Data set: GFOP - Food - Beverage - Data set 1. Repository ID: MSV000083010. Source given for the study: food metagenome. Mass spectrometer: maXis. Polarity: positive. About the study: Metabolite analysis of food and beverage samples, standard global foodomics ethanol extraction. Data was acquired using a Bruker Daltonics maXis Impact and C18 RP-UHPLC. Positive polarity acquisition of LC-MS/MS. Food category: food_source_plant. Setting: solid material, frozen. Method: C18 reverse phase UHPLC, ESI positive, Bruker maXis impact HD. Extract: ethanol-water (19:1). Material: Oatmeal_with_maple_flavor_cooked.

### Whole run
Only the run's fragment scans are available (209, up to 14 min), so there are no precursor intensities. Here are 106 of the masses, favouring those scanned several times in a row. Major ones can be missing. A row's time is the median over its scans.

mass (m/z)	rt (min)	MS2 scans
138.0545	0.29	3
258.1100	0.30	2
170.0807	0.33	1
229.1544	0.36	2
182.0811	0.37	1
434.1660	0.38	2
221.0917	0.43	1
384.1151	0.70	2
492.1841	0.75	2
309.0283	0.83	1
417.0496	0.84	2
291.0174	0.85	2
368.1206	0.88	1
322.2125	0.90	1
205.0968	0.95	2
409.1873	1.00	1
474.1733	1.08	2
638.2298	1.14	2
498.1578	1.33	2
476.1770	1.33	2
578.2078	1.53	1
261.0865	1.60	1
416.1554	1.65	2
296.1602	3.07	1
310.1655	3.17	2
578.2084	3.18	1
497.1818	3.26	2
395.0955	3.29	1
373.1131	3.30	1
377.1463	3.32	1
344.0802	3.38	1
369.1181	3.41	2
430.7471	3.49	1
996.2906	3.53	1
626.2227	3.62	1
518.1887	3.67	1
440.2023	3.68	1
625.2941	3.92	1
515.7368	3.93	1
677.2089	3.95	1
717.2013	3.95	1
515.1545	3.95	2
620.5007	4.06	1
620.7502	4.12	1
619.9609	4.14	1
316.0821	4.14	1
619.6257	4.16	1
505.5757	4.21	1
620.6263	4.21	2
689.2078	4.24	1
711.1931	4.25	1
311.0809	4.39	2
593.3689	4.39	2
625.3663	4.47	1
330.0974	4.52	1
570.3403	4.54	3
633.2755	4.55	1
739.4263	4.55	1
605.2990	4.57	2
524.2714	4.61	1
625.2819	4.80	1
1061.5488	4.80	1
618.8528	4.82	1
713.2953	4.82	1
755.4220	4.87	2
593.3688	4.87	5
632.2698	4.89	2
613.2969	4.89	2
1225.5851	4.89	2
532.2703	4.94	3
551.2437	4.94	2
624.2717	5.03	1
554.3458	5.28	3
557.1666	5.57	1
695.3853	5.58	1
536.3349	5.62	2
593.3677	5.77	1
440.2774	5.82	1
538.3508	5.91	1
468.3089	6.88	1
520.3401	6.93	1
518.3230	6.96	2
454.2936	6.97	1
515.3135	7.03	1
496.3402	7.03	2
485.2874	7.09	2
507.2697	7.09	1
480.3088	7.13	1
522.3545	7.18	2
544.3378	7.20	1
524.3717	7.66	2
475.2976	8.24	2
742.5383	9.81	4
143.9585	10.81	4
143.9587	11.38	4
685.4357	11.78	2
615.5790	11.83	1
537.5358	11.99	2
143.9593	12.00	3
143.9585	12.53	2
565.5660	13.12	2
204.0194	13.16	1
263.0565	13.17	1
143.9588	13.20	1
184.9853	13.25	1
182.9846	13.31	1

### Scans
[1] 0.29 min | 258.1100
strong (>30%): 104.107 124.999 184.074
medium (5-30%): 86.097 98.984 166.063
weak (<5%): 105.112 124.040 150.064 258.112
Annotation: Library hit: Glycero-3-phosphocholine; C8H20NO6P; [M+H]+; C[N+](C)(C)CCOP(=O)([O-])OCC(O)CO. Belongs to Lipids and lipid-like molecules > Glycerophospholipids.
Fragment ions: 86.097 C5H12N+; 98.984 H4O4P+; 104.107 C5H14NO+ choline; 124.999 C2H6O4P+; 166.063 C5H13NO3P+ (piece *P(=O)([O-])OCC[N+](C)(C)C); 184.074 C5H15NO4P+ phosphocholine head group; 258.112 C8H21NO6P+ (precursor)

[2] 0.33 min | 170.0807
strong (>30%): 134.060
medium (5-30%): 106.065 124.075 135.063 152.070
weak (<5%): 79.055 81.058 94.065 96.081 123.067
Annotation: Level 2: pyridoxine | C8H11NO3 | [M+H]+ | Cc1ncc(CO)c(CO)c1O.
Fragment ions: 79.055 C6H7+ (C2H5NO3 lost); 94.065 C6H8N+ (C2H4O3 lost); 96.081 C6H10N+ (C2H2O3 lost); 106.065 C7H8N+ (CH2O2 + H2O lost); 124.075 C7H10NO+ (CH2O2 lost); 134.060 C8H8NO+ (2 H2O lost); 152.070 C8H10NO2+ (H2O lost)

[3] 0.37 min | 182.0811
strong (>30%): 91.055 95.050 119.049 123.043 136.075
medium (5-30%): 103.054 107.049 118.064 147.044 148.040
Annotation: Putatively Tyrosine (C9H11NO3, [M+H]+): C(=O)(O)C(N)Cc1ccc(O)cc1 Alternative with the same formula: 3-Hydroxyphenylalanine (NC(Cc1cccc(O)c1)C(=O)O). Class: Organic acids and derivatives > Carboxylic acids and derivatives.
Fragment ions: 91.055 C7H7+ (C2H5NO3 lost); 95.050 C6H7O+ (C3H5NO2 lost); 103.054 C8H7+ (CH5NO3 lost); 119.049 C8H7O+ (CH5NO2 lost); 136.075 C8H10NO+ (CH2O2 lost); 147.044 C9H7O2+ (H2O + NH3 lost)

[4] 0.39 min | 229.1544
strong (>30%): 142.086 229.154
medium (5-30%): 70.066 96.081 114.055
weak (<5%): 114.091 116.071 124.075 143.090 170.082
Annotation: Tentatively Tmap, CC(C(=O)N1CCCC1C(=O)[O-])[N+](C)(C)C (C11H21N2O3, [M]+).
Fragment ions: 96.081 C6H10N+; 114.055 C5H8NO2+; 114.091 C6H12NO+; 124.075 C7H10NO+; 142.086 C7H12NO2+ (C4H9NO lost); 229.154 C11H21N2O3+ (precursor)
Structure candidates, most likely first: Tmap, CC(C(=O)N1CCCC1C(=O)[O-])[N+](C)(C)C as [M]+: 0.69; C[N+](C)(C)CCC(=O)N1CCCC1C(=O)O as [M]+ (in silico): 0.03; not listed: 0.28

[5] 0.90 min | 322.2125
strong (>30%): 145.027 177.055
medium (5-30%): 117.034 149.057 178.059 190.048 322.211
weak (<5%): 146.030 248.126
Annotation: Tentatively COc1cc(C=CC(=O)NCCCCNCCCN)ccc1O (C17H27N3O3, [M+H]+).
Fragment ions: 177.055 C10H9O3+; 322.211 C17H28N3O3+ (precursor)
Structure candidates for C17H27N3O3 [M+H]+, most likely first: COc1cc(C=CC(=O)NCCCCNCCCN)ccc1O: 0.58; COc1cc(C=CC(=O)NCCCNCCCCN)ccc1O (in silico): 0.05; not listed: 0.37

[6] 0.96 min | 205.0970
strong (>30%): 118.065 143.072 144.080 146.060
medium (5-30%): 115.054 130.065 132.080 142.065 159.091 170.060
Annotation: [M+H]+, C11H12N2O2, NC(Cc1c[nH]c2ccccc12)C(=O)O, Tryptophan [level 2].
Fragment ions: 115.054 C9H7+ (C2H6N2O2 lost); 118.065 C8H8N+ (piece *c1c[nH]c2ccccc12); 130.065 C9H8N+ indolylmethyl (quinolinium); 132.080 C9H10N+ (piece *Cc1c[nH]c2ccccc12); 142.065 C10H8N+ (CH5NO2 lost); 143.072 C10H9N+•; 144.080 C10H10N+ (CH3NO2 lost); 146.060 C9H8NO+ (C2H5NO lost); 159.091 C10H11N2+ tryptophan immonium; 170.060 C11H8NO+ (H2O + NH3 lost)

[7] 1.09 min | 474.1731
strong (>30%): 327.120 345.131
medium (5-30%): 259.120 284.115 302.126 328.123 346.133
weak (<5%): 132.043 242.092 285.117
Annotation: [M+H]+ of C20H23N7O7, probably Folinic acid, Nc1nc(=O)c2c([nH]1)NCC(CNc1ccc(C(=O)NC(CCC(=O)O)C(=O)O)cc1)N2C=O. Class: Carboxylic acids and derivatives.
Fragment ions: 132.043 C8H6NO+; 284.115 C14H14N5O2+; 327.120 C15H15N6O3+ (piece *C(=O)c1ccc(NCC2CNc3[nH]c(N)nc(=O)c3N2C=O)cc1); 345.131 C15H17N6O4+
Structure candidates for C20H23N7O7 [M+H]+, most likely first: Folinic acid, Nc1nc(=O)c2c([nH]1)NCC(CNc1ccc(C(=O)NC(CCC(=O)O)C(=O)O)cc1)N2C=O: 0.75; CN1C(=O)c2nc(N)nc(=O)n2CC1CNc1ccc(C(=O)NC(CCC(=O)O)C(=O)O)cc1: 0.05; 10-Formyltetrahydrofolate, Nc1nc2c(c(=O)[nH]1)NC(CN(C=O)c1ccc(C(=O)NC(CCC(=O)O)C(=O)O)cc1)CN2: 0.03; not listed: 0.17

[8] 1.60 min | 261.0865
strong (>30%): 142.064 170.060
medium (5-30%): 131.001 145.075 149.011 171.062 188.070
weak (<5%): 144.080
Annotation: Tentatively O=C(O)C1Cc2c([nH]c3ccccc23)C(C(=O)O)N1 (C13H12N2O4, [M+H]+).
Fragment ions: 144.080 C10H10N+; 170.060 C11H8NO+ (C2H5NO3 lost); 188.070 C11H10NO2+ (C2H3NO2 lost)
Structure candidates for C13H12N2O4 [M+H]+, most likely first: O=C(O)C1Cc2c([nH]c3ccccc23)C(C(=O)O)N1: 0.58; not listed: 0.42

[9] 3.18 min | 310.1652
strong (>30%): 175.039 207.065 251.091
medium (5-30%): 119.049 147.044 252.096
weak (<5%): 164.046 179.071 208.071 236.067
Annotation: [M]+, C16H24NO5, COc1cc(C=CC(=O)OCC[N+](C)(C)C)cc(OC)c1O, Sinapine [level 2]. Class: Phenylpropanoids and polyketides / Cinnamic acids and derivatives.
Fragment ions: 119.049 C8H7O+; 147.044 C9H7O2+ coumaroyl acylium; 179.071 C10H11O3+ (piece *C=Cc1cc(OC)c(O)c(OC)c1); 207.065 C11H11O4+ (piece *C(=O)C=Cc1cc(OC)c(O)c(OC)c1); 251.091 C13H15O5+ (piece *CCOC(=O)C=Cc1cc(OC)c(O)c(OC)c1)

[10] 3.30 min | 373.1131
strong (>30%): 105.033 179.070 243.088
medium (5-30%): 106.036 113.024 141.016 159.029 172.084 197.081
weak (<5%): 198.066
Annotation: Likely O=C(OCC(O)COC1OC(C(=O)O)C(O)C(O)C1O)c1ccccc1 or a close isomer (C16H20O10, [M+H]+). This ion alone may not settle the call.
Fragment ions: 105.033 C7H5O+; 113.024 C5H5O3+; 159.029 C6H7O5+; 179.070 C10H11O3+; 197.081 C10H13O4+

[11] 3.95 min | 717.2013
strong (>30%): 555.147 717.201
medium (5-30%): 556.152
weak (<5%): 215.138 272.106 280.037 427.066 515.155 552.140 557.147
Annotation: Tentatively helonioside A, COc1cc(C=CC(=O)OCC2OC(CO)(OC3OC(CO)C(O)C(O)C3O)C(OC(=O)C=Cc3ccc(O)c(OC)c3)C2O)ccc1O or a related isomer (C32H38O17, [M+Na]+).
Fragment ions: 555.147 C26H28NaO12+; 557.147 C22H30NaO15+; 717.201 C32H38NaO17+ (precursor)

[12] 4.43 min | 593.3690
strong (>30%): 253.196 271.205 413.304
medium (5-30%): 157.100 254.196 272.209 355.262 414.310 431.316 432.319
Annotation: Tentatively CC1C2C(CC3C4CC=C5CC(O)CCC5(C)C4CCC32C)OC12CCC(C)(COC1OC(CO)C(O)C(O)C1O)O2 or a related isomer (C33H52O9, [M+H]+). Class: Steroids and steroid derivatives.
Fragment ions: 253.196 C19H25+; 271.205 C19H27O+; 355.262 C24H35O2+; 413.304 C27H41O3+; 431.316 C27H43O4+

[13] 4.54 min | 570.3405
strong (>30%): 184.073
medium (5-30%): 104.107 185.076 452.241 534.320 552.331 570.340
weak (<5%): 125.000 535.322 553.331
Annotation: Tentatively the lipid LPC 18:1;O3 (C26H52NO10P, [M+H]+).
Fragment ions: 104.107 C5H14NO+; 184.073 C5H15NO4P+; 452.241 C20H39NO8P+; 534.320 C26H49NO8P+ (2 H2O lost); 552.331 C26H51NO9P+ (H2O lost); 570.340 C26H53NO10P+ (precursor)

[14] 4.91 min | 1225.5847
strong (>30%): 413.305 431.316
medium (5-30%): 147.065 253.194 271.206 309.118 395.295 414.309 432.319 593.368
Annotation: [M+H]+ of C57H92O28; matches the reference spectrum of CC1OC(OC2C(CO)OC(OC3CCC4(C)C(=CCC5C4CCC4(C)C5CC5OC6(CCC(C)(COC7OC(CO)C(O)C(O)C7O)O6)C(C)C54)C3)C(OC3OC(CO)C(O)C(OC4OC(CO)C(O)C(O)C4O)C3O)C2O)C(O)C(O)C1O. No standard was run, so an isomer is possible.
Fragment ions: 147.065 C6H11O4+; 253.194 C19H25+; 271.206 C19H27O+; 309.118 C12H21O9+; 395.295 C27H39O2+; 413.305 C27H41O3+; 431.316 C27H43O4+

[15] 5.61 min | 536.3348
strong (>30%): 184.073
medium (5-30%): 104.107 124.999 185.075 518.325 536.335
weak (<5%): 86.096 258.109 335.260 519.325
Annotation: Tentatively the lipid LPC 18:2;O (C26H50NO8P, [M+H]+).
Fragment ions: 86.096 C5H12N+; 104.107 C5H14NO+; 124.999 C2H6O4P+; 184.073 C5H15NO4P+; 518.325 C26H49NO7P+ (H2O lost); 536.335 C26H51NO8P+ (precursor)

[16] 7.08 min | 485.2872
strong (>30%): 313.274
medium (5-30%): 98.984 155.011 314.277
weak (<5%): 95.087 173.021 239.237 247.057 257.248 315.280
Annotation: Lipid LPG 16:0 (C22H45O9P, [M+H]+), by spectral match.
Fragment ions: 155.011 C3H8O5P+; 173.021 C3H10O6P+; 239.237 C16H31O+; 247.057 C6H16O8P+; 257.248 C16H33O2+; 313.274 C19H37O3+

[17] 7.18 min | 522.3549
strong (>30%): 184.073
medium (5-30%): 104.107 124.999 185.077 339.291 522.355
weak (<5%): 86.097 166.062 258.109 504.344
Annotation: [M+H]+ of LPC 18:1, C26H52NO7P (rule-based lipid annotation).
Fragment ions: 104.107 C5H14NO+; 124.999 C2H6O4P+; 184.073 C5H15NO4P+; 504.344 C26H51NO6P+ (H2O lost); 522.355 C26H53NO7P+ (precursor)

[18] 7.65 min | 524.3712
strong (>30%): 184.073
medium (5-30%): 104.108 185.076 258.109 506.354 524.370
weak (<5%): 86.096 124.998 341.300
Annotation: Lipid: LPC 18:0 (C26H54NO7P, [M+H]+).
Fragment ions: 86.096 C5H12N+; 104.108 C5H14NO+; 184.073 C5H15NO4P+; 258.109 C8H21NO6P+; 524.370 C26H55NO7P+ (precursor)

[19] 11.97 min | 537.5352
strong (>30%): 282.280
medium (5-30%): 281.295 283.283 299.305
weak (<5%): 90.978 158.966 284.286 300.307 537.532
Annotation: Tentatively N-[2-(hexadecanoylamino)ethyl]hexadecanamide, CCCCCCCCCCCCCCCC(=O)NCCNC(=O)CCCCCCCCCCCCCCC or a related isomer (C34H68N2O2, [M+H]+). Class: Fatty Acyls.
Fragment ions: 281.295 C18H37N2+; 282.280 C18H36NO+; 299.305 C18H39N2O+; 537.532 C34H69N2O2+ (precursor)

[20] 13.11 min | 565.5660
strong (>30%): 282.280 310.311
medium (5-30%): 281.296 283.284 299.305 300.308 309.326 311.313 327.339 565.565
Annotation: Tentatively N-[2-(hexadecanoylamino)ethyl]octadecanamide, CCCCCCCCCCCCCCCCCC(=O)NCCNC(=O)CCCCCCCCCCCCCCC or a related isomer (C36H72N2O2, [M+H]+).
Fragment ions: 281.296 C18H37N2+; 282.280 C18H36NO+; 299.305 C18H39N2O+; 309.326 C20H41N2+; 310.311 C20H40NO+; 565.565 C36H73N2O2+ (precursor)

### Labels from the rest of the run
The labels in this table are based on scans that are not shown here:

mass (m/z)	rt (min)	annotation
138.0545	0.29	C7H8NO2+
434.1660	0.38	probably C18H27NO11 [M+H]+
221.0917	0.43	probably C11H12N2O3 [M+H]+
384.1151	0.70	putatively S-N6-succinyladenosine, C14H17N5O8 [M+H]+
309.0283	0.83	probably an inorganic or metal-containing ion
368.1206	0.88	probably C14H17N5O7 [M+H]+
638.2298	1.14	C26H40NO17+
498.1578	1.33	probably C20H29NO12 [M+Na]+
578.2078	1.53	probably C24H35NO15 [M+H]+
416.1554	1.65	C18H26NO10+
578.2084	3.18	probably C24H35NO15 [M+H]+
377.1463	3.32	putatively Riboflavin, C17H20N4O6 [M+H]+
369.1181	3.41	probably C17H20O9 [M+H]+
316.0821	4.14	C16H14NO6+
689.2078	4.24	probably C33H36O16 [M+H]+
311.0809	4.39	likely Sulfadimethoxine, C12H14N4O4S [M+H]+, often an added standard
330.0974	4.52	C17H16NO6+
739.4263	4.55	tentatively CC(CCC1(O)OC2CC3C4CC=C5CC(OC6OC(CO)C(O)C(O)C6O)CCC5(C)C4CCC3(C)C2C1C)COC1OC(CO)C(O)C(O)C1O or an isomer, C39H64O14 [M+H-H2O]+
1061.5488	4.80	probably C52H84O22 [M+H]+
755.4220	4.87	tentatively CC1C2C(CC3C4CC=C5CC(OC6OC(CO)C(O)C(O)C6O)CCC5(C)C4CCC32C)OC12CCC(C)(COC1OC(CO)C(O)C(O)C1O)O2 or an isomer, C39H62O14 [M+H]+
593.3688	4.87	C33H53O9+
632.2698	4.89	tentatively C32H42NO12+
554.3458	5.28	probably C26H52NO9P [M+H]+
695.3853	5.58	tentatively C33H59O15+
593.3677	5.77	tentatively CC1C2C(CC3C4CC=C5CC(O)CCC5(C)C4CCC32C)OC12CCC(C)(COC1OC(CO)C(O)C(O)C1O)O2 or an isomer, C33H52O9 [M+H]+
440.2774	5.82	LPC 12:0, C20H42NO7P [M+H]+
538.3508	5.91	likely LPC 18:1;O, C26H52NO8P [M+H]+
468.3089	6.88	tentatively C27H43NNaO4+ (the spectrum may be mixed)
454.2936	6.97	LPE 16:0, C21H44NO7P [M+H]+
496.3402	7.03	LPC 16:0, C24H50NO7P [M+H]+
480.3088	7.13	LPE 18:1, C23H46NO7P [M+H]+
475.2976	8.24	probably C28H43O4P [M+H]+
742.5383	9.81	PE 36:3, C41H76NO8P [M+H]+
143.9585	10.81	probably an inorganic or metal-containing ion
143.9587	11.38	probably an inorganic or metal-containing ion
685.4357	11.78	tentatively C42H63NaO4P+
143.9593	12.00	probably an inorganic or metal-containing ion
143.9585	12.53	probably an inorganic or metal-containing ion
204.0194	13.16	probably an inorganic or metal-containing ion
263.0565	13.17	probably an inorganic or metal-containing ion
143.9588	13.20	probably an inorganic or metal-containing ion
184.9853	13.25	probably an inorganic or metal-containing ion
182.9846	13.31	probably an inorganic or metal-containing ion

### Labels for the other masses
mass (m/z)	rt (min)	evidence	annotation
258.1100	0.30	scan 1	putatively Glycero-3-phosphocholine, C8H20NO6P [M+H]+
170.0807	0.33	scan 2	putatively pyridoxine, C8H11NO3 [M+H]+
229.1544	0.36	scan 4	tentatively Tmap, C11H21N2O3 [M]+
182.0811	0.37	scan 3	putatively Tyrosine or an isomer, C9H11NO3 [M+H]+
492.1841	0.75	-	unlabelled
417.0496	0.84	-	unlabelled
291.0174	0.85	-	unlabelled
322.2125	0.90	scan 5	tentatively COc1cc(C=CC(=O)NCCCCNCCCN)ccc1O, C17H27N3O3 [M+H]+
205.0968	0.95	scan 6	putatively Tryptophan, C11H12N2O2 [M+H]+
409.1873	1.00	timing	probably [2M+H]+ of the molecule that gives 205.0968 (putatively Tryptophan)
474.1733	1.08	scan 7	likely Folinic acid, C20H23N7O7 [M+H]+
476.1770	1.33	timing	probably [M+H]+ of the molecule that gives 498.1578 (C20H29NO12)
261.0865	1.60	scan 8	tentatively O=C(O)C1Cc2c([nH]c3ccccc23)C(C(=O)O)N1, C13H12N2O4 [M+H]+
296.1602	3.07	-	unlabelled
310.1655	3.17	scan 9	putatively Sinapine, C16H24NO5 [M]+
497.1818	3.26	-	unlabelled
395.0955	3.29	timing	probably [M+Na]+ of the molecule that gives 373.1131 (likely O=C(OCC(O)COC1OC(C(=O)O)C(O)C(O)C1O)c1ccccc1 or an isomer)
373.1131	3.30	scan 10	likely O=C(OCC(O)COC1OC(C(=O)O)C(O)C(O)C1O)c1ccccc1 or an isomer, C16H20O10 [M+H]+
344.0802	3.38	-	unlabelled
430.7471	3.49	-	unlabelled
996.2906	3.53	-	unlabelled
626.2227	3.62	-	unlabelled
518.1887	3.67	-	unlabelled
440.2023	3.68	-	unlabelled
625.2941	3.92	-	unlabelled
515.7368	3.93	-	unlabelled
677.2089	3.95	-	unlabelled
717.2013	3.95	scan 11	tentatively helonioside A or an isomer, C32H38O17 [M+Na]+
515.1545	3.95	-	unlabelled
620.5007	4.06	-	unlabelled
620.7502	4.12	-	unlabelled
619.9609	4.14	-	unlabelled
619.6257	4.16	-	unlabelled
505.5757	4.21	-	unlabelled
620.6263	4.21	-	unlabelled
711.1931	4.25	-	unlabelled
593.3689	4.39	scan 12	tentatively CC1C2C(CC3C4CC=C5CC(O)CCC5(C)C4CCC32C)OC12CCC(C)(COC1OC(CO)C(O)C(O)C1O)O2 or an isomer, C33H52O9 [M+H]+
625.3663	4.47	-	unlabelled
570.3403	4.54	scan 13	tentatively LPC 18:1;O3, C26H52NO10P [M+H]+
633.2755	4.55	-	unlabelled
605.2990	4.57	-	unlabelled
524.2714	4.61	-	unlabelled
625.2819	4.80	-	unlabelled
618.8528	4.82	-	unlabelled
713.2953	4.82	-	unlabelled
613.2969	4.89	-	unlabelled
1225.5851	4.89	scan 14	putatively CC1OC(OC2C(CO)OC(OC3CCC4(C)C(=CCC5C4CCC4(C)C5CC5OC6(CCC(C)(COC7OC(CO)C(O)C(O)C7O)O6)C(C)C54)C3)C(OC3OC(CO)C(O)C(OC4OC(CO)C(O)C(O)C4O)C3O)C2O)C(O)C(O)C1O or an isomer, C57H92O28 [M+H]+
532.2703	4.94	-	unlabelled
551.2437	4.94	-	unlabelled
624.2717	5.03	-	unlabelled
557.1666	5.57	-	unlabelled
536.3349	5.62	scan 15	tentatively LPC 18:2;O, C26H50NO8P [M+H]+
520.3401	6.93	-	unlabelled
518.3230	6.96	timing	probably [M+Na]+ of the molecule that gives 496.3402 (LPC 16:0)
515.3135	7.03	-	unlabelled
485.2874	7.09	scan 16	putatively LPG 16:0, C22H45O9P [M+H]+
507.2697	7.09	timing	probably [M+Na]+ of the molecule that gives 485.2874 (putatively LPG 16:0)
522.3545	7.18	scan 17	LPC 18:1, C26H52NO7P [M+H]+
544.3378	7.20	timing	probably [M+Na]+ of the molecule that gives 522.3545 (LPC 18:1)
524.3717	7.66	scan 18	LPC 18:0, C26H54NO7P [M+H]+
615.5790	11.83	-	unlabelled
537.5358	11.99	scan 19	tentatively N-[2-(hexadecanoylamino)ethyl]hexadecanamide or an isomer, C34H68N2O2 [M+H]+, usually a lab contaminant
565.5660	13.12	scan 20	tentatively N-[2-(hexadecanoylamino)ethyl]octadecanamide or an isomer, C36H72N2O2 [M+H]+, usually a lab contaminant

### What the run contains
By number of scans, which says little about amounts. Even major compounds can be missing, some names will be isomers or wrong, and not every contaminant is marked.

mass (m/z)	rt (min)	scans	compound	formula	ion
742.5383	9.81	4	PE 36:3	C41H76NO8P	[M+H]+
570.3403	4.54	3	tentatively LPC 18:1;O3	C26H52NO10P	[M+H]+
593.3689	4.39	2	tentatively CC1C2C(CC3C4CC=C5CC(O)CCC5(C)C4CCC32C)OC12CCC(C)(COC1OC(CO)C(O)C(O)C1O)O2 or an isomer	C33H52O9	[M+H]+
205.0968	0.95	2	putatively Tryptophan	C11H12N2O2	[M+H]+
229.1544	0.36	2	tentatively Tmap	C11H21N2O3	[M]+
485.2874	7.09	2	putatively LPG 16:0	C22H45O9P	[M+H]+
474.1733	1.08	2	likely Folinic acid	C20H23N7O7	[M+H]+
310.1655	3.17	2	putatively Sinapine	C16H24NO5	[M]+
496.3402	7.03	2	LPC 16:0	C24H50NO7P	[M+H]+
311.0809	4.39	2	likely Sulfadimethoxine, often an added standard	C12H14N4O4S	[M+H]+
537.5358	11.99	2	tentatively N-[2-(hexadecanoylamino)ethyl]hexadecanamide or an isomer, usually a lab contaminant	C34H68N2O2	[M+H]+
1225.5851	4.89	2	putatively CC1OC(OC2C(CO)OC(OC3CCC4(C)C(=CCC5C4CCC4(C)C5CC5OC6(CCC(C)(COC7OC(CO)C(O)C(O)C7O)O6)C(C)C54)C3)C(OC3OC(CO)C(O)C(OC4OC(CO)C(O)C(O)C4O)C3O)C2O)C(O)C(O)C1O or an isomer	C57H92O28	[M+H]+
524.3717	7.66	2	LPC 18:0	C26H54NO7P	[M+H]+
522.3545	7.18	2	LPC 18:1	C26H52NO7P	[M+H]+
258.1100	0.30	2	putatively Glycero-3-phosphocholine	C8H20NO6P	[M+H]+
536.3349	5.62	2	tentatively LPC 18:2;O	C26H50NO8P	[M+H]+
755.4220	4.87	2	tentatively CC1C2C(CC3C4CC=C5CC(OC6OC(CO)C(O)C(O)C6O)CCC5(C)C4CCC32C)OC12CCC(C)(COC1OC(CO)C(O)C(O)C1O)O2 or an isomer	C39H62O14	[M+H]+
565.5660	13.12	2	tentatively N-[2-(hexadecanoylamino)ethyl]octadecanamide or an isomer, usually a lab contaminant	C36H72N2O2	[M+H]+
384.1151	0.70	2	putatively S-N6-succinyladenosine	C14H17N5O8	[M+H]+
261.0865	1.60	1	tentatively O=C(O)C1Cc2c([nH]c3ccccc23)C(C(=O)O)N1	C13H12N2O4	[M+H]+
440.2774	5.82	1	LPC 12:0	C20H42NO7P	[M+H]+
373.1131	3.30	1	likely O=C(OCC(O)COC1OC(C(=O)O)C(O)C(O)C1O)c1ccccc1 or an isomer	C16H20O10	[M+H]+
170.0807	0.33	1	putatively pyridoxine	C8H11NO3	[M+H]+
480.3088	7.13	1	LPE 18:1	C23H46NO7P	[M+H]+
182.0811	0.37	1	putatively Tyrosine or an isomer	C9H11NO3	[M+H]+
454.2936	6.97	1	LPE 16:0	C21H44NO7P	[M+H]+
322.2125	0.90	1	tentatively COc1cc(C=CC(=O)NCCCCNCCCN)ccc1O	C17H27N3O3	[M+H]+
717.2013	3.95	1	tentatively helonioside A or an isomer	C32H38O17	[M+Na]+
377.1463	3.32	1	putatively Riboflavin	C17H20N4O6	[M+H]+
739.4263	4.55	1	tentatively CC(CCC1(O)OC2CC3C4CC=C5CC(OC6OC(CO)C(O)C(O)C6O)CCC5(C)C4CCC3(C)C2C1C)COC1OC(CO)C(O)C(O)C1O or an isomer	C39H64O14	[M+H-H2O]+
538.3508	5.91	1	likely LPC 18:1;O	C26H52NO8P	[M+H]+